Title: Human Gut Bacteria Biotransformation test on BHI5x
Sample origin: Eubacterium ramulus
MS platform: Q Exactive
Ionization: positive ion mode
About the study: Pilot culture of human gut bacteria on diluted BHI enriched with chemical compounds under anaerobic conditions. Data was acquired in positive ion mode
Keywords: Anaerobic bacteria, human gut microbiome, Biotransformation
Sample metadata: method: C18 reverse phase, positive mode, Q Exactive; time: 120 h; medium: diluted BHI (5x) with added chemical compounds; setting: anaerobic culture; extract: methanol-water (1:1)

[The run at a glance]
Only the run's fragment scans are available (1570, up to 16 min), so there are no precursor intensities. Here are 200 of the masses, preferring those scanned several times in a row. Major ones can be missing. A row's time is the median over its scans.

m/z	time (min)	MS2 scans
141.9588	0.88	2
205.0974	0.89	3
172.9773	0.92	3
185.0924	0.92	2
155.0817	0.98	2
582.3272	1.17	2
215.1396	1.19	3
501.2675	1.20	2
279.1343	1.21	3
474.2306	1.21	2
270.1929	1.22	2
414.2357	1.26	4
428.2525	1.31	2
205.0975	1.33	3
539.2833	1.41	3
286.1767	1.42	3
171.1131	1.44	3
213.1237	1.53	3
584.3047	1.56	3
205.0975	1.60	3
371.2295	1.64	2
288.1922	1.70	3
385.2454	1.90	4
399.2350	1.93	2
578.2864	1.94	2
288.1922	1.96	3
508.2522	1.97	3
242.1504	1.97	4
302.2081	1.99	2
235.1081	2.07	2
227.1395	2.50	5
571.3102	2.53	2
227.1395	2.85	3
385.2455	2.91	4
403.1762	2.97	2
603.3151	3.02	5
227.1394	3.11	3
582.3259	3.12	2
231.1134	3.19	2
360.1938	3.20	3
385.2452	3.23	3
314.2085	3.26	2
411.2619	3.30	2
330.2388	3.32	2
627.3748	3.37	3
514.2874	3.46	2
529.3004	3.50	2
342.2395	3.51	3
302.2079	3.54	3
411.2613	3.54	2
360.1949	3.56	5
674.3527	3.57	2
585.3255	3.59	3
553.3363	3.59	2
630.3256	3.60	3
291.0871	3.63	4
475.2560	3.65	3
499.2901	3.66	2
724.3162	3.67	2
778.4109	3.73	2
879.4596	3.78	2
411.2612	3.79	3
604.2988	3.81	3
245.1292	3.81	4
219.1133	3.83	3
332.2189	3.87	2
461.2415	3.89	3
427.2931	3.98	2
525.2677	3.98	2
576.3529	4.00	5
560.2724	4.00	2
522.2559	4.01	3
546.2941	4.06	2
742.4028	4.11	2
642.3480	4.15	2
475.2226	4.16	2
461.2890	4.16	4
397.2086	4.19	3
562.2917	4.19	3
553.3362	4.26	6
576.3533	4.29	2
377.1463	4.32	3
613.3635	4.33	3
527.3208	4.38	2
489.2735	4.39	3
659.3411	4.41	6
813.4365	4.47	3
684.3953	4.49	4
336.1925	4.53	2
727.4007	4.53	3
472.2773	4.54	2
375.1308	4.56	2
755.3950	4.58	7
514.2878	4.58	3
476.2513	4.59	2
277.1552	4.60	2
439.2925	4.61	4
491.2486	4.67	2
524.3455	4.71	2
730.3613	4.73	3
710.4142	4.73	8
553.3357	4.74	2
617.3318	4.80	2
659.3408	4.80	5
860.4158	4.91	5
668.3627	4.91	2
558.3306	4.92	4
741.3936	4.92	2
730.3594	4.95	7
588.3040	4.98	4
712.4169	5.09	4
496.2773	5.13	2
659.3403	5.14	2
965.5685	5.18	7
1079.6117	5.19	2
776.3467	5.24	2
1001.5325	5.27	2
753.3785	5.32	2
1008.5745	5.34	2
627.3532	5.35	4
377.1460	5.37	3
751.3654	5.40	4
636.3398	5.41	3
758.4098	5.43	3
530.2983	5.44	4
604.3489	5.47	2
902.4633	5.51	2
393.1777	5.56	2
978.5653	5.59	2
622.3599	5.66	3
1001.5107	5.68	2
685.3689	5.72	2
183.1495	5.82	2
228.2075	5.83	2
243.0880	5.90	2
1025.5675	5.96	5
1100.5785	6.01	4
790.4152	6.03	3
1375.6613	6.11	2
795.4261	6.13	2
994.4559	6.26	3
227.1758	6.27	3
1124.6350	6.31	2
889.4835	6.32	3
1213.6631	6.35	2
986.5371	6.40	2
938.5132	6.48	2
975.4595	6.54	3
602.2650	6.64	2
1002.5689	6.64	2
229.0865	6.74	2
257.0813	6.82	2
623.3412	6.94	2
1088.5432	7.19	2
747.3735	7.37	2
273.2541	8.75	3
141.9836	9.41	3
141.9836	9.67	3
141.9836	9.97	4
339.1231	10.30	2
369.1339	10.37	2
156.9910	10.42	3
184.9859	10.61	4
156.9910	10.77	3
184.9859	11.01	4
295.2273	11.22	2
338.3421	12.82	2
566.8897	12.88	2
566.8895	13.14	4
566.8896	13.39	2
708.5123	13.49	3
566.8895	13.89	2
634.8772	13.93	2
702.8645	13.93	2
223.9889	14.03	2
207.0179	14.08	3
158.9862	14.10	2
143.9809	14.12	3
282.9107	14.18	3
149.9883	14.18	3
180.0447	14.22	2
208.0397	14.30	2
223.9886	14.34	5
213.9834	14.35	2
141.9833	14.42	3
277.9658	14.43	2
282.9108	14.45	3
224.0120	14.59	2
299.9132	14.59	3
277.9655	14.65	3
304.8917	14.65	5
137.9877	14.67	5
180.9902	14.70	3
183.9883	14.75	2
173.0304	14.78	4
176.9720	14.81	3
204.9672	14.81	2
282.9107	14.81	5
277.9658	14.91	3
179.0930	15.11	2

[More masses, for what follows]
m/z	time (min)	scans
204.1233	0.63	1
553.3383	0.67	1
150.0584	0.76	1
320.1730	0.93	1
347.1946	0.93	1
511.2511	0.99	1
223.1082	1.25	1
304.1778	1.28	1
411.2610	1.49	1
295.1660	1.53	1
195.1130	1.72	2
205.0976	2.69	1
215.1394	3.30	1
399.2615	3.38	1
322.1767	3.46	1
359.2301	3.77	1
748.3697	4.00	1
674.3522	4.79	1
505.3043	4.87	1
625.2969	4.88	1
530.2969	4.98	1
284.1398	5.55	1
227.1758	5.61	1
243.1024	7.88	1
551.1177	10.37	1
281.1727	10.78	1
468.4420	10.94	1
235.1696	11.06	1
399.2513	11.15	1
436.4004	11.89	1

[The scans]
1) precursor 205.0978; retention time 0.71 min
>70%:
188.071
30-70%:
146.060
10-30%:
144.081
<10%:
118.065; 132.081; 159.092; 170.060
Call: [M+H]+ of Tryptophan (C11H12N2O2); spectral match. NC(Cc1c[nH]c2ccccc12)C(=O)O Ambiguous: O=C(O)CNCc1c[nH]c2ccccc12 fits too. (Organoheterocyclic compounds / Indoles and derivatives)

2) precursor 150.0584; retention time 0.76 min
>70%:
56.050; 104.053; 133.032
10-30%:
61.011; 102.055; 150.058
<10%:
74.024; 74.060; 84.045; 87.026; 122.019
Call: Putatively Methionine (C5H11NO2S, [M+H]+): CSCCC(N)C(=O)O. Belongs to Organic acids and derivatives > Carboxylic acids and derivatives.

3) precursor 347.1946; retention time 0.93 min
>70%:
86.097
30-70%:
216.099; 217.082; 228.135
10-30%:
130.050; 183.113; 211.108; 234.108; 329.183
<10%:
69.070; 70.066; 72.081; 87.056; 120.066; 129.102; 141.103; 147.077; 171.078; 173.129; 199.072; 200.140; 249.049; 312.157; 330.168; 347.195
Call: Tentatively Ile-Asn-Thr, CCC(C)C(N)C(=O)NC(CC(N)=O)C(=O)NC(C(=O)O)C(C)O or a related isomer (C14H26N4O6, [M+H]+). Confidence 0.52. Class: Polypeptides.
Structure candidates for C14H26N4O6 [M+H]+, most likely first:
  Ile-Asn-Thr, CCC(C)C(N)C(=O)NC(CC(N)=O)C(=O)NC(C(=O)O)C(C)O (0.42)
  Leu-Asn-Thr, CC(C)CC(N)C(=O)NC(CC(N)=O)C(=O)NC(C(=O)O)C(C)O (0.07)
  not listed (0.51)

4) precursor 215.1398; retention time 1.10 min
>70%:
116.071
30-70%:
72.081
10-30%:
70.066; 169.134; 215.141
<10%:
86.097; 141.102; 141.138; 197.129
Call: Tentative: Valylproline (C10H18N2O3, [M+H]+), CC(C)C(N)C(=O)N1CCCC1C(=O)O, or a close isomer. Compound class: Organic acids and derivatives > Carboxylic acids and derivatives.

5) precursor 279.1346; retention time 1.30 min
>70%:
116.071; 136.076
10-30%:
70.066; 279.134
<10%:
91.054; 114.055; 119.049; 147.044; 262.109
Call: [M+H]+, C14H18N2O4, NC(Cc1ccc(O)cc1)C(=O)N1CCCC1C(=O)O, tyrosyl-proline [level 2]. Compound class: Organic acids and derivatives > Carboxylic acids and derivatives.

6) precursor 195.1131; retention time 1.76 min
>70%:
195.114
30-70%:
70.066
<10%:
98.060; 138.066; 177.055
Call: Tentatively O=C1C2CCCN2C(=O)C2CCCN12 or a related isomer (C10H14N2O2, [M+H]+). Confidence 0.61. Class: Carboxylic acids and derivatives.

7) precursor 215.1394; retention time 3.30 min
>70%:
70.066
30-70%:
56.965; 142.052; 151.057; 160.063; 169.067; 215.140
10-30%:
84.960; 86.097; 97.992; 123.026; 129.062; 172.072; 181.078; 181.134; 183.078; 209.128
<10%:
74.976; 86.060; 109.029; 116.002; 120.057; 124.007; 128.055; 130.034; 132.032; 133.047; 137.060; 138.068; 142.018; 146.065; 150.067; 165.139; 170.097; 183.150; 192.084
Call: Tentatively H-Pro-Val-OH, CC(C)C(NC(=O)C1CCCN1)C(=O)O or a related isomer (C10H18N2O3, [M+H]+). Much of the strong signal is not assigned to this ion.

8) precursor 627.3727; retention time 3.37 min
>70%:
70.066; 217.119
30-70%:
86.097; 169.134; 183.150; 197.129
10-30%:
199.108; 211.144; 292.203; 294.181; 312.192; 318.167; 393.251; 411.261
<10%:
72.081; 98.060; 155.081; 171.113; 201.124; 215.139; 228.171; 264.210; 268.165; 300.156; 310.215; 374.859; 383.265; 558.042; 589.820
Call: Tentatively CCC(C)C(NC(=O)C1CCCN1C(=O)C(N)C(C)C)C(=O)NC(C(=O)N1CCCC1C(=O)NC(C(=O)O)C(C)O)C(C)O or a related isomer (C29H50N6O9, [M+H]+). Confidence 0.52. Class: Polypeptides.
Structure candidates for C29H50N6O9 [M+H]+, most likely first:
  CCC(C)C(NC(=O)C1CCCN1C(=O)C(N)C(C)C)C(=O)NC(C(=O)N1CCCC1C(=O)NC(C(=O)O)C(C)O)C(C)O (0.12)
  CC(C)CC(NC(=O)C1CCCN1C(=O)C(N)C(C)C)C(=O)NC(C(=O)N1CCCC1C(=O)NC(C(=O)O)C(C)O)C(C)O (in silico) (0.03)
  not listed (0.85)

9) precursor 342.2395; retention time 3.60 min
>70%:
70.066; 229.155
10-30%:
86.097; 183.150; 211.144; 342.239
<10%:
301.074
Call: Neutral formula C17H31N3O4 ([M+H]+); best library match diprotin A, SMILES C(C)(CC)C(N)C(=O)N1CCCC1C(=O)NC(C(=O)O)C(C)CC. Isomers are not excluded. Class: Carboxylic acids and derivatives.

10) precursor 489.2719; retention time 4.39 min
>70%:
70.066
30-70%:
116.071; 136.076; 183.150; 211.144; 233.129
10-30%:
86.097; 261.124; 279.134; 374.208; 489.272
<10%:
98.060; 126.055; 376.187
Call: Tentatively CC(C)CC(N)C(=O)N1CCCC1C(=O)NC(Cc1ccc(O)cc1)C(=O)N1CCCC1C(=O)O or a related isomer (C25H36N4O6, [M+H]+). Confidence 0.67. Class: Polypeptides.

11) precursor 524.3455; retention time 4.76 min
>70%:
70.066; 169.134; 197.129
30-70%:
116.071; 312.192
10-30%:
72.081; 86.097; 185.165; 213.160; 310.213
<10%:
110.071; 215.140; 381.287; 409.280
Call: Tentatively CC(C)CC(NC(=O)C(N)C(C)C)C(=O)N1CCCC1C(=O)NC(C(=O)N1CCCC1C(=O)O)C(C)C or a related isomer (C26H45N5O6, [M+H]+). Confidence 0.61. Class: Polypeptides.

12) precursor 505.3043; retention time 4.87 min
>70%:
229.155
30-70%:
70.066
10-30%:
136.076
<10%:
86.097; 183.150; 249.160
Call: Tentatively CCC(C)C(NC(=O)C1CCCN1C(=O)C(NC(=O)C(N)Cc1ccc(O)cc1)C(C)CC)C(=O)O or a related isomer (C26H40N4O6, [M+H]+). Confidence 0.53.

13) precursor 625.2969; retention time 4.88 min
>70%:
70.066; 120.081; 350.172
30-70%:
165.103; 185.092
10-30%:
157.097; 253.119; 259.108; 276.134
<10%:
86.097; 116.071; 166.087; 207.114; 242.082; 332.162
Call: Tentatively NC(=O)CCC(NC(=O)C(N)Cc1ccccc1)C(=O)N1CCCC1C(=O)NC(CO)C(=O)NC(Cc1ccccc1)C(=O)O or a related isomer (C31H40N6O8, [M+H]+). Confidence 0.62. Class: Carboxylic acids and derivatives.

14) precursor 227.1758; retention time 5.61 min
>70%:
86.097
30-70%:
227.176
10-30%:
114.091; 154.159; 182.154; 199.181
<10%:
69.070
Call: Tentatively Cyclo(L-leucyl-leucyl), CC(C)CC1NC(=O)C(CC(C)C)NC1=O or a related isomer (C12H22N2O2, [M+H]+). Confidence 0.50. Class: Carboxylic acids and derivatives.

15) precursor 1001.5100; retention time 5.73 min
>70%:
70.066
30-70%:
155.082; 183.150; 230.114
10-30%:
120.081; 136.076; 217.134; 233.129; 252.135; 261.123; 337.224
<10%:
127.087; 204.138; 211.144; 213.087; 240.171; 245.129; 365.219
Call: Tentatively CCC(C)C(NC(=O)C1CCCN1C(=O)CNC(=O)C1CCCN1C(=O)C(Cc1ccccc1)NC(=O)C1CCCN1C(=O)C(N)Cc1ccc(O)cc1)C(=O)N1CCCC1C(=O)NC(CC(N)=O)C(=O)O or a related isomer (C50H68N10O12, [M+H]+). Confidence 0.51.
Structure candidates for C50H68N10O12 [M+H]+, most likely first:
  CCC(C)C(NC(=O)C1CCCN1C(=O)CNC(=O)C1CCCN1C(=O)C(Cc1ccccc1)NC(=O)C1CCCN1C(=O)C(N)Cc1ccc(O)cc1)C(=O)N1CCCC1C(=O)NC(CC(N)=O)C(=O)O (0.41)
  not listed (0.59)

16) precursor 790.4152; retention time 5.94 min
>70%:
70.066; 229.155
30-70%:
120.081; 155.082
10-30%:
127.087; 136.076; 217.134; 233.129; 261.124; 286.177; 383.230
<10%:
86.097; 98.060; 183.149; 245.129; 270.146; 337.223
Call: Tentatively CCC(C)C(NC(=O)C1CCCN1C(=O)CNC(=O)C1CCCN1C(=O)C(Cc1ccccc1)NC(=O)C1CCCN1C(=O)C(N)Cc1ccc(O)cc1)C(=O)O or a related isomer (C41H55N7O9, [M+H]+). Confidence 0.70.

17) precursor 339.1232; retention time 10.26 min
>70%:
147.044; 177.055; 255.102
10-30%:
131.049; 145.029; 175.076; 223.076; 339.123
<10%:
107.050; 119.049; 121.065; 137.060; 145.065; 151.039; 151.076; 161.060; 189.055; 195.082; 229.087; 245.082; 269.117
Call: [M+H]+ of Demethoxycurcumin (C20H18O5); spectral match. COc1cc(C=CC(=O)CC(=O)C=Cc2ccc(O)cc2)ccc1O. Belongs to Phenylpropanoids and polyketides > Diarylheptanoids.

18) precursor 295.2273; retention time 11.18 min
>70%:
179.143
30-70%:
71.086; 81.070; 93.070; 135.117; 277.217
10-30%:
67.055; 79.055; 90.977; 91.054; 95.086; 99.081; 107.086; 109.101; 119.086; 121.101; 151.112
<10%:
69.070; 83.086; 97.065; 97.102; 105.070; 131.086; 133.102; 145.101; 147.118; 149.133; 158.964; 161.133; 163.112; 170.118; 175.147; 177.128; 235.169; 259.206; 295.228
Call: [M+H]+ of FA 18:3;O, C18H30O3; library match, given at the level the spectrum supports. (fatty acid)

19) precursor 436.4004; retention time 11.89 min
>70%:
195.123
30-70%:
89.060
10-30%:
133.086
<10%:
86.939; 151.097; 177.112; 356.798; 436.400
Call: Tentatively 2-[2-[2-(2-hexadecoxyethoxy)ethoxy]ethoxy]ethanol, CCCCCCCCCCCCCCCCOCCOCCOCCOCCO or a related isomer (C24H50O5, [M+NH4]+). Confidence 0.52. Class: Organooxygen compounds.

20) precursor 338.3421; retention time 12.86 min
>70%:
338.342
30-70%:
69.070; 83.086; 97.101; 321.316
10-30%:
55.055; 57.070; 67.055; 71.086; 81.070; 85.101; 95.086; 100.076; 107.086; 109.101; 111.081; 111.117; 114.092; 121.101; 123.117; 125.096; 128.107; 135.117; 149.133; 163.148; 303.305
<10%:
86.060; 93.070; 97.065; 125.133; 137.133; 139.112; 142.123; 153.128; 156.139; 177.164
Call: [M+H]+ of FA 22:1 amide, C22H43NO; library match, given at the level the spectrum supports. Compound class: fatty acid amide.

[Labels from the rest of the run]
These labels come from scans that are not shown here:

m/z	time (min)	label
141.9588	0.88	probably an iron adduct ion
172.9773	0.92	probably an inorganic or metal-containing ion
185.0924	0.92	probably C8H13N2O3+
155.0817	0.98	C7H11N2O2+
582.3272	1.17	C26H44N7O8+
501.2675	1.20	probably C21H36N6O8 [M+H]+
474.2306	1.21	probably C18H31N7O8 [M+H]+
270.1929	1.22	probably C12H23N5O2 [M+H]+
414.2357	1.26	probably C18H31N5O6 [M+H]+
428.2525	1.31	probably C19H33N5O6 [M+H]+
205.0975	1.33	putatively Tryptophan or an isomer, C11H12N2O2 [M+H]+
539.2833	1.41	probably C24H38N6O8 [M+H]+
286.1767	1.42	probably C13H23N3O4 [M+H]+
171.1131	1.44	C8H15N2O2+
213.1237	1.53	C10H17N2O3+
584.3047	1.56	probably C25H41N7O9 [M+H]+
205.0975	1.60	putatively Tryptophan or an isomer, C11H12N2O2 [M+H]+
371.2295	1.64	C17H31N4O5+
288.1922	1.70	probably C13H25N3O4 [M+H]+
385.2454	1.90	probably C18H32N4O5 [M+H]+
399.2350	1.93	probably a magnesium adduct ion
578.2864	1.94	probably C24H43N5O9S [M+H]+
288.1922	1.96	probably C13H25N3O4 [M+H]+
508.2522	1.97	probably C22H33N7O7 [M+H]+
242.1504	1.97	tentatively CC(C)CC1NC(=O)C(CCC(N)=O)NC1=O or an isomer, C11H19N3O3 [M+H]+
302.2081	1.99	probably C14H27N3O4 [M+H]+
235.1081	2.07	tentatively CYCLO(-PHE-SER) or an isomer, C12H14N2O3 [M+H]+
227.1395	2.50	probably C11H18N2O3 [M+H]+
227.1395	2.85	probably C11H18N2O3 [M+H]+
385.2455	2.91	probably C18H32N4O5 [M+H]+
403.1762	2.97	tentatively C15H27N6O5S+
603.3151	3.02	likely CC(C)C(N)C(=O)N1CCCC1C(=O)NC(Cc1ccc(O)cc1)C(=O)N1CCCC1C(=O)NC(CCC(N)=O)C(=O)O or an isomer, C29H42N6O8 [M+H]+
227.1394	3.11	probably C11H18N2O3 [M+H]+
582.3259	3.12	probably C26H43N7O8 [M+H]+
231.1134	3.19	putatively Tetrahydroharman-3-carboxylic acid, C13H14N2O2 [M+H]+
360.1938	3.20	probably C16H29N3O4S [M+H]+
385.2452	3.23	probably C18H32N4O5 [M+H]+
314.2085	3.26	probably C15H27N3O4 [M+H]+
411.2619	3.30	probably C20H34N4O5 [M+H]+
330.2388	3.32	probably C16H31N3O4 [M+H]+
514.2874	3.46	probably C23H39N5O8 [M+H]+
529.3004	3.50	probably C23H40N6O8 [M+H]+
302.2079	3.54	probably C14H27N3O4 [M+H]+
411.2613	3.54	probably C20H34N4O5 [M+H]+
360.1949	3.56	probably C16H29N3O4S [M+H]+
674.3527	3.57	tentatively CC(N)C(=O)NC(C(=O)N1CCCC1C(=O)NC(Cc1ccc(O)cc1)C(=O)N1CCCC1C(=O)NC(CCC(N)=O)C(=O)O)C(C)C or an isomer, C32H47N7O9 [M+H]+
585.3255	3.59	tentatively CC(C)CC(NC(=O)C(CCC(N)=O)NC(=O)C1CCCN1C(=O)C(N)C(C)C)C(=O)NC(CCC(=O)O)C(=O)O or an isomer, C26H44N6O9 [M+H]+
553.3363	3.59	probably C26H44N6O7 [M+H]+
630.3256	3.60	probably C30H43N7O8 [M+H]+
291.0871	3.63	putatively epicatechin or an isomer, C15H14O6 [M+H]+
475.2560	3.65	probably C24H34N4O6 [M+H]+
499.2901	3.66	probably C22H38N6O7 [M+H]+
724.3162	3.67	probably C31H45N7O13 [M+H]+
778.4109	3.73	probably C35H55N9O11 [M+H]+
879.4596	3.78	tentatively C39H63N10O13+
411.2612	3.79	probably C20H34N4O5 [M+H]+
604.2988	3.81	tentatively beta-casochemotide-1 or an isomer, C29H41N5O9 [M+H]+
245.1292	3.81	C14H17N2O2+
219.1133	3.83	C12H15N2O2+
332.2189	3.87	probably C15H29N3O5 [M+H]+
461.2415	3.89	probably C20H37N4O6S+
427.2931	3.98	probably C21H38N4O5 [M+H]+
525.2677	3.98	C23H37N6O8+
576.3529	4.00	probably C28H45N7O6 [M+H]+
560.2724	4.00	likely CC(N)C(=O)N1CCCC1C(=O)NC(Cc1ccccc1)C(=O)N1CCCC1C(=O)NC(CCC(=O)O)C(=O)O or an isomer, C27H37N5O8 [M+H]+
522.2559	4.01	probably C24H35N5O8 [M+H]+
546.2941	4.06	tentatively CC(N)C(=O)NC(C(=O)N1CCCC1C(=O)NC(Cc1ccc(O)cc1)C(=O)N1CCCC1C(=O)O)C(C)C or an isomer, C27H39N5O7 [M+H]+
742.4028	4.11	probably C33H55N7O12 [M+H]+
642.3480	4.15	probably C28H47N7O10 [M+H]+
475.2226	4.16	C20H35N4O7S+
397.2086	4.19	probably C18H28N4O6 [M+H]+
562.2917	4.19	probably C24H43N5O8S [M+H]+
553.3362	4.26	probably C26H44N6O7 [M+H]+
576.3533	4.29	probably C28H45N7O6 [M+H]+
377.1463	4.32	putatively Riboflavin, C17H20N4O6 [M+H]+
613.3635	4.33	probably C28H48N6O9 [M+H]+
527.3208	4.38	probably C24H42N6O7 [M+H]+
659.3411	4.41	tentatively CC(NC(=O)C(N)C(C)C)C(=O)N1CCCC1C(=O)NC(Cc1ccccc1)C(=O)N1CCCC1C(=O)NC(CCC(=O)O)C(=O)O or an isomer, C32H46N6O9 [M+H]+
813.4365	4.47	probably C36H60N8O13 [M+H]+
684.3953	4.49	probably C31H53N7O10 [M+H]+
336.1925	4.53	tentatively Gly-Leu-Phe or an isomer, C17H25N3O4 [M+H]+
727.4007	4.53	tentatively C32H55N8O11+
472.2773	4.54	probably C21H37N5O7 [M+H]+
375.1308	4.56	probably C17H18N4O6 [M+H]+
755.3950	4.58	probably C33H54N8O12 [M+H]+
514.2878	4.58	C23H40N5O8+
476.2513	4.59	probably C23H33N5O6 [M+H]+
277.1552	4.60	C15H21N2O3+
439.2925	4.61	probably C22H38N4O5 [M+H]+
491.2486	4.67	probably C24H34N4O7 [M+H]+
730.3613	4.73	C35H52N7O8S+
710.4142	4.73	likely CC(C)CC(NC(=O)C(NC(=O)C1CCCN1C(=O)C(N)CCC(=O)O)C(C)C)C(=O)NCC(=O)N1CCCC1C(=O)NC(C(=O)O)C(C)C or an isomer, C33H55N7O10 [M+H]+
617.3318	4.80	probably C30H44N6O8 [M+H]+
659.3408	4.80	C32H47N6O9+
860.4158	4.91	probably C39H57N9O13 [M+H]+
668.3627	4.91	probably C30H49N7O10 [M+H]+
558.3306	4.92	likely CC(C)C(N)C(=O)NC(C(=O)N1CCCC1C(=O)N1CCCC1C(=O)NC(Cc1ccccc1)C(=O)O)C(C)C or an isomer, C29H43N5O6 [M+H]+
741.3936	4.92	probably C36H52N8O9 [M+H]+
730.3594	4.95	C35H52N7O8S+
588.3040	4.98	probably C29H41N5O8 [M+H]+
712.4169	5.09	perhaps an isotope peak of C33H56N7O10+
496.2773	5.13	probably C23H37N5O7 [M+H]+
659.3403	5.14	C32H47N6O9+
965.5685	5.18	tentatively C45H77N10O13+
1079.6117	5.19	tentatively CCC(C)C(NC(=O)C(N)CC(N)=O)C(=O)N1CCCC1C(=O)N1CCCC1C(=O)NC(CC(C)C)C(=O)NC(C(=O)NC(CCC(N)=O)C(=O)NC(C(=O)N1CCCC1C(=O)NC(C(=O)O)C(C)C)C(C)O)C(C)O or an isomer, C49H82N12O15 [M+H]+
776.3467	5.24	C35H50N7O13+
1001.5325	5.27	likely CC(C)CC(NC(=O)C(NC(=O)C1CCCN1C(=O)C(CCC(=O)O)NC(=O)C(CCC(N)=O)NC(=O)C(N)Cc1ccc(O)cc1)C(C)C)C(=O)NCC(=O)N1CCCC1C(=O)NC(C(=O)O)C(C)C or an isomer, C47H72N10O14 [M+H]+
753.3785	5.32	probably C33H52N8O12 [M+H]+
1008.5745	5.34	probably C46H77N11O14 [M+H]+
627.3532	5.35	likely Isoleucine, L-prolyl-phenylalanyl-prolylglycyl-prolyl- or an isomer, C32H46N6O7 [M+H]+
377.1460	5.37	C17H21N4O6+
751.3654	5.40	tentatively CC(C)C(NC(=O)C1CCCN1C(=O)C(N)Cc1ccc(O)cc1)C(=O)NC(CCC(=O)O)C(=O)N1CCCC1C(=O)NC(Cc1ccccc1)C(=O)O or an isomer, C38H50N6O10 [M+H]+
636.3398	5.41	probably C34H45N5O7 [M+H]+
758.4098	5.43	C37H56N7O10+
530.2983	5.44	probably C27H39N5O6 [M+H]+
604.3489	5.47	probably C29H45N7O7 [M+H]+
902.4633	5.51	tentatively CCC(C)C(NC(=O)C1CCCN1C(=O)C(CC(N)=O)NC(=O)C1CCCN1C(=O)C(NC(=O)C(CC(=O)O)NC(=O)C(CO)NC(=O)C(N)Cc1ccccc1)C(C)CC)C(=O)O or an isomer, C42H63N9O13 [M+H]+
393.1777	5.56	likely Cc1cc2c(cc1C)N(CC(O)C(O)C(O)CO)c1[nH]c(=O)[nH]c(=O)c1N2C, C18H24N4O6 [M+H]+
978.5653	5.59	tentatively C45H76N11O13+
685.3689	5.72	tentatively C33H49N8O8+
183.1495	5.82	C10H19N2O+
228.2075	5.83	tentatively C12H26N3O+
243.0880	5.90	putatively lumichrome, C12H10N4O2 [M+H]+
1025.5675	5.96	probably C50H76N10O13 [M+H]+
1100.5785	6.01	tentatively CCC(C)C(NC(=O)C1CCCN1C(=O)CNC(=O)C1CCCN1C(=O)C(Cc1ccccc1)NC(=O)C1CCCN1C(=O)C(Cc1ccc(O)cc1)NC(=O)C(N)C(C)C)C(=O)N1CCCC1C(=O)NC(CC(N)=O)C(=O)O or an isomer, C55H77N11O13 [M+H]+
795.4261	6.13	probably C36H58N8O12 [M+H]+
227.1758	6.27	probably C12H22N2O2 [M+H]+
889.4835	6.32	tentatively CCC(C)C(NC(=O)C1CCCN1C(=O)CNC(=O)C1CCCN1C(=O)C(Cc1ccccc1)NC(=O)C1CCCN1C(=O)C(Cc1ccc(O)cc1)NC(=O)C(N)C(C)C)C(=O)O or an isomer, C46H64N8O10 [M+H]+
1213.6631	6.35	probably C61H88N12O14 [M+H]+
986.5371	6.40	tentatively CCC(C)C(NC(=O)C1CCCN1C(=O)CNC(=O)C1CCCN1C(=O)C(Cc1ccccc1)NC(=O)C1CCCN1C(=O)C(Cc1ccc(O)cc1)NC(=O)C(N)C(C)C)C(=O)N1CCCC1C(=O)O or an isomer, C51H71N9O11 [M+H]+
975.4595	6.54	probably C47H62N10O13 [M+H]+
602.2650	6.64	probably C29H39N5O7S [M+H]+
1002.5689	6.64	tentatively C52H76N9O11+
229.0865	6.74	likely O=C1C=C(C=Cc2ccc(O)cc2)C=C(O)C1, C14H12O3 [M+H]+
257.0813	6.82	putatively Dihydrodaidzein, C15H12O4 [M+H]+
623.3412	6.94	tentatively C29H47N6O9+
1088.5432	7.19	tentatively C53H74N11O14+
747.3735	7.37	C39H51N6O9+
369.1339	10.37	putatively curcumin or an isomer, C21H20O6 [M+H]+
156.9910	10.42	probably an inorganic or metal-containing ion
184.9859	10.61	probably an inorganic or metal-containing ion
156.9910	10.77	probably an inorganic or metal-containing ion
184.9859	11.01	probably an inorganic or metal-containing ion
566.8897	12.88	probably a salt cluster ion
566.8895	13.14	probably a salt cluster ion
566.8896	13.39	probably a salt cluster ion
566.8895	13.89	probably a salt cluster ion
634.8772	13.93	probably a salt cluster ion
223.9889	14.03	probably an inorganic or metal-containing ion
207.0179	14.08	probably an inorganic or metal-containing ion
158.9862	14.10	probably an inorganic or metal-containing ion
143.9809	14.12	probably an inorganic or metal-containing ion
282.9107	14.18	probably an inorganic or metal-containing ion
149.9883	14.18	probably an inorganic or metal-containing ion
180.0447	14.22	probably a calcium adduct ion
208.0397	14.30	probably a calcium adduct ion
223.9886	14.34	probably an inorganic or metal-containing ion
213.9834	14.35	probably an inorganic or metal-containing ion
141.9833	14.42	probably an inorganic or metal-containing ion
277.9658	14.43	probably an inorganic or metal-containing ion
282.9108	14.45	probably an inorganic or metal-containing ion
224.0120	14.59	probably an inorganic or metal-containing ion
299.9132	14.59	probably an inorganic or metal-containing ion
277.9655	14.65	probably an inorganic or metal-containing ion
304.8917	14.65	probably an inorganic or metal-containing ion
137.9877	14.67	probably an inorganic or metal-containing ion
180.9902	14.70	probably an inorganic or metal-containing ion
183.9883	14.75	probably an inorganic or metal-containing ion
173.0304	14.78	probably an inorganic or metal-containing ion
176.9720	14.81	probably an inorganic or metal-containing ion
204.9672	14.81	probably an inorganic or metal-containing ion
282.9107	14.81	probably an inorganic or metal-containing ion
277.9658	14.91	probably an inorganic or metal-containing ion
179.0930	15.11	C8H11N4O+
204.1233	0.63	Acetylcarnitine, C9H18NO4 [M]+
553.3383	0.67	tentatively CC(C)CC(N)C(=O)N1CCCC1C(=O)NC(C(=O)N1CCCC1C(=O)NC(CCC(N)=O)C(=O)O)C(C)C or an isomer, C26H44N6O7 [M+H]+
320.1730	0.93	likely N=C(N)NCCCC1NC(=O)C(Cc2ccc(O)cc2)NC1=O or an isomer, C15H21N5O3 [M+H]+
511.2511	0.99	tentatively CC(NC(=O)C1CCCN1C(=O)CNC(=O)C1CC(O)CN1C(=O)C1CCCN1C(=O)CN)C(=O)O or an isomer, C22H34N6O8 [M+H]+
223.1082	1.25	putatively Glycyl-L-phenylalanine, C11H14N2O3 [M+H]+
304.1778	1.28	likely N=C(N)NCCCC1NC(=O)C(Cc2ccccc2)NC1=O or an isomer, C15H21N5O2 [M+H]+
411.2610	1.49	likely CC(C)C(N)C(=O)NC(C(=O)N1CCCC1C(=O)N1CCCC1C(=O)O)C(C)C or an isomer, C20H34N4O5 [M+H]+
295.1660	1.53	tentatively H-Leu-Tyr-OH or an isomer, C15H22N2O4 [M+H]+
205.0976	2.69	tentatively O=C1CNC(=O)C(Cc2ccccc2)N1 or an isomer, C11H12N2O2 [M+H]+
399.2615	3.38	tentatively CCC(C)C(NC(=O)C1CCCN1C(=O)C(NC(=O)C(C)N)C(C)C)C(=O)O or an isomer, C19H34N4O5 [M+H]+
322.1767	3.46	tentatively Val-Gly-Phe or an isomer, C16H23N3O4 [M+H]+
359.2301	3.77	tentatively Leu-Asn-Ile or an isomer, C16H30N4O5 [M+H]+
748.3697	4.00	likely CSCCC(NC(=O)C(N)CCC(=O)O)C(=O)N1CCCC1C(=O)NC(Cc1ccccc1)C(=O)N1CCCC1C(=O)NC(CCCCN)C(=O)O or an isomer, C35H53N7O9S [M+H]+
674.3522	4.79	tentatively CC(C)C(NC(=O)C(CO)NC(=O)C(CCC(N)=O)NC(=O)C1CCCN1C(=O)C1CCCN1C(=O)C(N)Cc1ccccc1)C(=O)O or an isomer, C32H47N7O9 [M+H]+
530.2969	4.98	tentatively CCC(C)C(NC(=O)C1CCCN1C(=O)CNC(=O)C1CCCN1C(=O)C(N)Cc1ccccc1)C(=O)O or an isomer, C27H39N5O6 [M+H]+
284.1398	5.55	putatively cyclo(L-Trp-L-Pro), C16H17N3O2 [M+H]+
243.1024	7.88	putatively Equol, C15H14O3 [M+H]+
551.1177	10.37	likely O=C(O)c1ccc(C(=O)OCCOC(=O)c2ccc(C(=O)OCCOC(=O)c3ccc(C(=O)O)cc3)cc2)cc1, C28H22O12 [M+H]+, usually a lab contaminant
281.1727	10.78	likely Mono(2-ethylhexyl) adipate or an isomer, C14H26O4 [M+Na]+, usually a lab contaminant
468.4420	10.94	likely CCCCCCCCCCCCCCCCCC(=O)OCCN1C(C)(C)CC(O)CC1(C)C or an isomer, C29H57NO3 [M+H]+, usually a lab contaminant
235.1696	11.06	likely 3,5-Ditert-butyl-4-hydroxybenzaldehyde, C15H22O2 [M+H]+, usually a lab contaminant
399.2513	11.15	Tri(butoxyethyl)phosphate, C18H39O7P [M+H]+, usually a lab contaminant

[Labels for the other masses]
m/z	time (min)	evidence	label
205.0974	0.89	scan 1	putatively Tryptophan or an isomer, C11H12N2O2 [M+H]+
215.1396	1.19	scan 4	tentatively Valylproline or an isomer, C10H18N2O3 [M+H]+
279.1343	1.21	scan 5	putatively tyrosyl-proline, C14H18N2O4 [M+H]+
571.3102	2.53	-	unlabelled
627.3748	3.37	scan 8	tentatively CCC(C)C(NC(=O)C1CCCN1C(=O)C(N)C(C)C)C(=O)NC(C(=O)N1CCCC1C(=O)NC(C(=O)O)C(C)O)C(C)O or an isomer, C29H50N6O9 [M+H]+
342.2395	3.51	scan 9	putatively diprotin A or an isomer, C17H31N3O4 [M+H]+
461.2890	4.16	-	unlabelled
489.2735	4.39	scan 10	tentatively CC(C)CC(N)C(=O)N1CCCC1C(=O)NC(Cc1ccc(O)cc1)C(=O)N1CCCC1C(=O)O or an isomer, C25H36N4O6 [M+H]+
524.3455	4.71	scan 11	tentatively CC(C)CC(NC(=O)C(N)C(C)C)C(=O)N1CCCC1C(=O)NC(C(=O)N1CCCC1C(=O)O)C(C)C or an isomer, C26H45N5O6 [M+H]+
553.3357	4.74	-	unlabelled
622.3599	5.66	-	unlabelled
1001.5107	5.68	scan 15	tentatively CCC(C)C(NC(=O)C1CCCN1C(=O)CNC(=O)C1CCCN1C(=O)C(Cc1ccccc1)NC(=O)C1CCCN1C(=O)C(N)Cc1ccc(O)cc1)C(=O)N1CCCC1C(=O)NC(CC(N)=O)C(=O)O or an isomer, C50H68N10O12 [M+H]+
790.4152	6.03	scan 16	tentatively CCC(C)C(NC(=O)C1CCCN1C(=O)CNC(=O)C1CCCN1C(=O)C(Cc1ccccc1)NC(=O)C1CCCN1C(=O)C(N)Cc1ccc(O)cc1)C(=O)O or an isomer, C41H55N7O9 [M+H]+
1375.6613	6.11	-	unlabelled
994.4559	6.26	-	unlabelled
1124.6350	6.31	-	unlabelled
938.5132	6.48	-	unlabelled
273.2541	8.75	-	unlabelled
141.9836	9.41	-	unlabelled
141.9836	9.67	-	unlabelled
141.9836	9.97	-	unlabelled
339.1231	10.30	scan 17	putatively Demethoxycurcumin, C20H18O5 [M+H]+
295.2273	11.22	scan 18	putatively FA 18:3;O, C18H30O3 [M+H]+
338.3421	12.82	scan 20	putatively FA 22:1 amide, C22H43NO [M+H]+, usually a lab contaminant
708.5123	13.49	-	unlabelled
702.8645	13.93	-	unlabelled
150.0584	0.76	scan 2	putatively Methionine, C5H11NO2S [M+H]+
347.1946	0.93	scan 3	tentatively Ile-Asn-Thr or an isomer, C14H26N4O6 [M+H]+
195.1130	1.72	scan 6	tentatively O=C1C2CCCN2C(=O)C2CCCN12 or an isomer, C10H14N2O2 [M+H]+
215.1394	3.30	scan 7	tentatively H-Pro-Val-OH or an isomer, C10H18N2O3 [M+H]+ (the spectrum may be mixed)
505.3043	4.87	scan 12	tentatively CCC(C)C(NC(=O)C1CCCN1C(=O)C(NC(=O)C(N)Cc1ccc(O)cc1)C(C)CC)C(=O)O or an isomer, C26H40N4O6 [M+H]+
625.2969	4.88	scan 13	tentatively NC(=O)CCC(NC(=O)C(N)Cc1ccccc1)C(=O)N1CCCC1C(=O)NC(CO)C(=O)NC(Cc1ccccc1)C(=O)O or an isomer, C31H40N6O8 [M+H]+
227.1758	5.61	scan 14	tentatively Cyclo(L-leucyl-leucyl) or an isomer, C12H22N2O2 [M+H]+
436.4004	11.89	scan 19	tentatively 2-[2-[2-(2-hexadecoxyethoxy)ethoxy]ethoxy]ethanol or an isomer, C24H50O5 [M+NH4]+, usually a lab contaminant

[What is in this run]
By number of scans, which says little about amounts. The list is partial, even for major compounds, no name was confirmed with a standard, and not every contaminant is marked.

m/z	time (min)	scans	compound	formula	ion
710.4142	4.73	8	likely CC(C)CC(NC(=O)C(NC(=O)C1CCCN1C(=O)C(N)CCC(=O)O)C(C)C)C(=O)NCC(=O)N1CCCC1C(=O)NC(C(=O)O)C(C)C or an isomer	C33H55N7O10	[M+H]+
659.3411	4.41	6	tentatively CC(NC(=O)C(N)C(C)C)C(=O)N1CCCC1C(=O)NC(Cc1ccccc1)C(=O)N1CCCC1C(=O)NC(CCC(=O)O)C(=O)O or an isomer	C32H46N6O9	[M+H]+
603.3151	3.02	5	likely CC(C)C(N)C(=O)N1CCCC1C(=O)NC(Cc1ccc(O)cc1)C(=O)N1CCCC1C(=O)NC(CCC(N)=O)C(=O)O or an isomer	C29H42N6O8	[M+H]+
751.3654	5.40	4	tentatively CC(C)C(NC(=O)C1CCCN1C(=O)C(N)Cc1ccc(O)cc1)C(=O)NC(CCC(=O)O)C(=O)N1CCCC1C(=O)NC(Cc1ccccc1)C(=O)O or an isomer	C38H50N6O10	[M+H]+
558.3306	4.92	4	likely CC(C)C(N)C(=O)NC(C(=O)N1CCCC1C(=O)N1CCCC1C(=O)NC(Cc1ccccc1)C(=O)O)C(C)C or an isomer	C29H43N5O6	[M+H]+
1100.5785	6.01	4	tentatively CCC(C)C(NC(=O)C1CCCN1C(=O)CNC(=O)C1CCCN1C(=O)C(Cc1ccccc1)NC(=O)C1CCCN1C(=O)C(Cc1ccc(O)cc1)NC(=O)C(N)C(C)C)C(=O)N1CCCC1C(=O)NC(CC(N)=O)C(=O)O or an isomer	C55H77N11O13	[M+H]+
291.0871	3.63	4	putatively epicatechin or an isomer	C15H14O6	[M+H]+
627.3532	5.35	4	likely Isoleucine, L-prolyl-phenylalanyl-prolylglycyl-prolyl- or an isomer	C32H46N6O7	[M+H]+
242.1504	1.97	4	tentatively CC(C)CC1NC(=O)C(CCC(N)=O)NC1=O or an isomer	C11H19N3O3	[M+H]+
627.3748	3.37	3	tentatively CCC(C)C(NC(=O)C1CCCN1C(=O)C(N)C(C)C)C(=O)NC(C(=O)N1CCCC1C(=O)NC(C(=O)O)C(C)O)C(C)O or an isomer	C29H50N6O9	[M+H]+
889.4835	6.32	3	tentatively CCC(C)C(NC(=O)C1CCCN1C(=O)CNC(=O)C1CCCN1C(=O)C(Cc1ccccc1)NC(=O)C1CCCN1C(=O)C(Cc1ccc(O)cc1)NC(=O)C(N)C(C)C)C(=O)O or an isomer	C46H64N8O10	[M+H]+
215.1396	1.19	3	tentatively Valylproline or an isomer	C10H18N2O3	[M+H]+
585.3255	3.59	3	tentatively CC(C)CC(NC(=O)C(CCC(N)=O)NC(=O)C1CCCN1C(=O)C(N)C(C)C)C(=O)NC(CCC(=O)O)C(=O)O or an isomer	C26H44N6O9	[M+H]+
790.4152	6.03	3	tentatively CCC(C)C(NC(=O)C1CCCN1C(=O)CNC(=O)C1CCCN1C(=O)C(Cc1ccccc1)NC(=O)C1CCCN1C(=O)C(N)Cc1ccc(O)cc1)C(=O)O or an isomer	C41H55N7O9	[M+H]+
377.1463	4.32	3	putatively Riboflavin	C17H20N4O6	[M+H]+
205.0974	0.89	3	putatively Tryptophan or an isomer	C11H12N2O2	[M+H]+
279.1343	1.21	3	putatively tyrosyl-proline	C14H18N2O4	[M+H]+
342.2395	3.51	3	putatively diprotin A or an isomer	C17H31N3O4	[M+H]+
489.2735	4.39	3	tentatively CC(C)CC(N)C(=O)N1CCCC1C(=O)NC(Cc1ccc(O)cc1)C(=O)N1CCCC1C(=O)O or an isomer	C25H36N4O6	[M+H]+
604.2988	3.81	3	tentatively beta-casochemotide-1 or an isomer	C29H41N5O9	[M+H]+
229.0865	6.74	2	likely O=C1C=C(C=Cc2ccc(O)cc2)C=C(O)C1	C14H12O3	[M+H]+
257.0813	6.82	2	putatively Dihydrodaidzein	C15H12O4	[M+H]+
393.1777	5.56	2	likely Cc1cc2c(cc1C)N(CC(O)C(O)C(O)CO)c1[nH]c(=O)[nH]c(=O)c1N2C	C18H24N4O6	[M+H]+
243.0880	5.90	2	putatively lumichrome	C12H10N4O2	[M+H]+
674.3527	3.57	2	tentatively CC(N)C(=O)NC(C(=O)N1CCCC1C(=O)NC(Cc1ccc(O)cc1)C(=O)N1CCCC1C(=O)NC(CCC(N)=O)C(=O)O)C(C)C or an isomer	C32H47N7O9	[M+H]+
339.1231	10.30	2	putatively Demethoxycurcumin	C20H18O5	[M+H]+
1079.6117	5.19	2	tentatively CCC(C)C(NC(=O)C(N)CC(N)=O)C(=O)N1CCCC1C(=O)N1CCCC1C(=O)NC(CC(C)C)C(=O)NC(C(=O)NC(CCC(N)=O)C(=O)NC(C(=O)N1CCCC1C(=O)NC(C(=O)O)C(C)C)C(C)O)C(C)O or an isomer	C49H82N12O15	[M+H]+
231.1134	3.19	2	putatively Tetrahydroharman-3-carboxylic acid	C13H14N2O2	[M+H]+
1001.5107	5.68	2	tentatively CCC(C)C(NC(=O)C1CCCN1C(=O)CNC(=O)C1CCCN1C(=O)C(Cc1ccccc1)NC(=O)C1CCCN1C(=O)C(N)Cc1ccc(O)cc1)C(=O)N1CCCC1C(=O)NC(CC(N)=O)C(=O)O or an isomer	C50H68N10O12	[M+H]+
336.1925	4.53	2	tentatively Gly-Leu-Phe or an isomer	C17H25N3O4	[M+H]+
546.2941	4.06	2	tentatively CC(N)C(=O)NC(C(=O)N1CCCC1C(=O)NC(Cc1ccc(O)cc1)C(=O)N1CCCC1C(=O)O)C(C)C or an isomer	C27H39N5O7	[M+H]+
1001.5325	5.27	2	likely CC(C)CC(NC(=O)C(NC(=O)C1CCCN1C(=O)C(CCC(=O)O)NC(=O)C(CCC(N)=O)NC(=O)C(N)Cc1ccc(O)cc1)C(C)C)C(=O)NCC(=O)N1CCCC1C(=O)NC(C(=O)O)C(C)C or an isomer	C47H72N10O14	[M+H]+
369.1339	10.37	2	putatively curcumin or an isomer	C21H20O6	[M+H]+
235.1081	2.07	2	tentatively CYCLO(-PHE-SER) or an isomer	C12H14N2O3	[M+H]+
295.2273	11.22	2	putatively FA 18:3;O	C18H30O3	[M+H]+
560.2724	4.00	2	likely CC(N)C(=O)N1CCCC1C(=O)NC(Cc1ccccc1)C(=O)N1CCCC1C(=O)NC(CCC(=O)O)C(=O)O or an isomer	C27H37N5O8	[M+H]+
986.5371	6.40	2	tentatively CCC(C)C(NC(=O)C1CCCN1C(=O)CNC(=O)C1CCCN1C(=O)C(Cc1ccccc1)NC(=O)C1CCCN1C(=O)C(Cc1ccc(O)cc1)NC(=O)C(N)C(C)C)C(=O)N1CCCC1C(=O)O or an isomer	C51H71N9O11	[M+H]+
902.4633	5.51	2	tentatively CCC(C)C(NC(=O)C1CCCN1C(=O)C(CC(N)=O)NC(=O)C1CCCN1C(=O)C(NC(=O)C(CC(=O)O)NC(=O)C(CO)NC(=O)C(N)Cc1ccccc1)C(C)CC)C(=O)O or an isomer	C42H63N9O13	[M+H]+
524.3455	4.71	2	tentatively CC(C)CC(NC(=O)C(N)C(C)C)C(=O)N1CCCC1C(=O)NC(C(=O)N1CCCC1C(=O)O)C(C)C or an isomer	C26H45N5O6	[M+H]+
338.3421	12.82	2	putatively FA 22:1 amide, usually a lab contaminant	C22H43NO	[M+H]+
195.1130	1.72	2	tentatively O=C1C2CCCN2C(=O)C2CCCN12 or an isomer	C10H14N2O2	[M+H]+
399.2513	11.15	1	Tri(butoxyethyl)phosphate, usually a lab contaminant	C18H39O7P	[M+H]+
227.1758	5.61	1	tentatively Cyclo(L-leucyl-leucyl) or an isomer	C12H22N2O2	[M+H]+
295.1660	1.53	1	tentatively H-Leu-Tyr-OH or an isomer	C15H22N2O4	[M+H]+
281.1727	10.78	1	likely Mono(2-ethylhexyl) adipate or an isomer, usually a lab contaminant	C14H26O4	[M+Na]+
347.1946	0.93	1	tentatively Ile-Asn-Thr or an isomer	C14H26N4O6	[M+H]+
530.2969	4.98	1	tentatively CCC(C)C(NC(=O)C1CCCN1C(=O)CNC(=O)C1CCCN1C(=O)C(N)Cc1ccccc1)C(=O)O or an isomer	C27H39N5O6	[M+H]+
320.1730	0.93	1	likely N=C(N)NCCCC1NC(=O)C(Cc2ccc(O)cc2)NC1=O or an isomer	C15H21N5O3	[M+H]+
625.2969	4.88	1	tentatively NC(=O)CCC(NC(=O)C(N)Cc1ccccc1)C(=O)N1CCCC1C(=O)NC(CO)C(=O)NC(Cc1ccccc1)C(=O)O or an isomer	C31H40N6O8	[M+H]+
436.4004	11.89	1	tentatively 2-[2-[2-(2-hexadecoxyethoxy)ethoxy]ethoxy]ethanol or an isomer, usually a lab contaminant	C24H50O5	[M+NH4]+
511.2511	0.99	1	tentatively CC(NC(=O)C1CCCN1C(=O)CNC(=O)C1CC(O)CN1C(=O)C1CCCN1C(=O)CN)C(=O)O or an isomer	C22H34N6O8	[M+H]+
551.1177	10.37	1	likely O=C(O)c1ccc(C(=O)OCCOC(=O)c2ccc(C(=O)OCCOC(=O)c3ccc(C(=O)O)cc3)cc2)cc1, usually a lab contaminant	C28H22O12	[M+H]+
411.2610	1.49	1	likely CC(C)C(N)C(=O)NC(C(=O)N1CCCC1C(=O)N1CCCC1C(=O)O)C(C)C or an isomer	C20H34N4O5	[M+H]+
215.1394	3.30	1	tentatively H-Pro-Val-OH or an isomer (the spectrum may be mixed)	C10H18N2O3	[M+H]+
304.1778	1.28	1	likely N=C(N)NCCCC1NC(=O)C(Cc2ccccc2)NC1=O or an isomer	C15H21N5O2	[M+H]+
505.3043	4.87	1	tentatively CCC(C)C(NC(=O)C1CCCN1C(=O)C(NC(=O)C(N)Cc1ccc(O)cc1)C(C)CC)C(=O)O or an isomer	C26H40N4O6	[M+H]+
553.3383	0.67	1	tentatively CC(C)CC(N)C(=O)N1CCCC1C(=O)NC(C(=O)N1CCCC1C(=O)NC(CCC(N)=O)C(=O)O)C(C)C or an isomer	C26H44N6O7	[M+H]+
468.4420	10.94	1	likely CCCCCCCCCCCCCCCCCC(=O)OCCN1C(C)(C)CC(O)CC1(C)C or an isomer, usually a lab contaminant	C29H57NO3	[M+H]+
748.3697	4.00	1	likely CSCCC(NC(=O)C(N)CCC(=O)O)C(=O)N1CCCC1C(=O)NC(Cc1ccccc1)C(=O)N1CCCC1C(=O)NC(CCCCN)C(=O)O or an isomer	C35H53N7O9S	[M+H]+
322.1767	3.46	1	tentatively Val-Gly-Phe or an isomer	C16H23N3O4	[M+H]+
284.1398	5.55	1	putatively cyclo(L-Trp-L-Pro)	C16H17N3O2	[M+H]+
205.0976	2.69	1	tentatively O=C1CNC(=O)C(Cc2ccccc2)N1 or an isomer	C11H12N2O2	[M+H]+
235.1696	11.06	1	likely 3,5-Ditert-butyl-4-hydroxybenzaldehyde, usually a lab contaminant	C15H22O2	[M+H]+
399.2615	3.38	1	tentatively CCC(C)C(NC(=O)C1CCCN1C(=O)C(NC(=O)C(C)N)C(C)C)C(=O)O or an isomer	C19H34N4O5	[M+H]+
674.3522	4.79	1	tentatively CC(C)C(NC(=O)C(CO)NC(=O)C(CCC(N)=O)NC(=O)C1CCCN1C(=O)C1CCCN1C(=O)C(N)Cc1ccccc1)C(=O)O or an isomer	C32H47N7O9	[M+H]+
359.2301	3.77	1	tentatively Leu-Asn-Ile or an isomer	C16H30N4O5	[M+H]+
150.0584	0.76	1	putatively Methionine	C5H11NO2S	[M+H]+
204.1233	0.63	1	Acetylcarnitine	C9H18NO4	[M]+
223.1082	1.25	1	putatively Glycyl-L-phenylalanine	C11H14N2O3	[M+H]+
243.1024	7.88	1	putatively Equol	C15H14O3	[M+H]+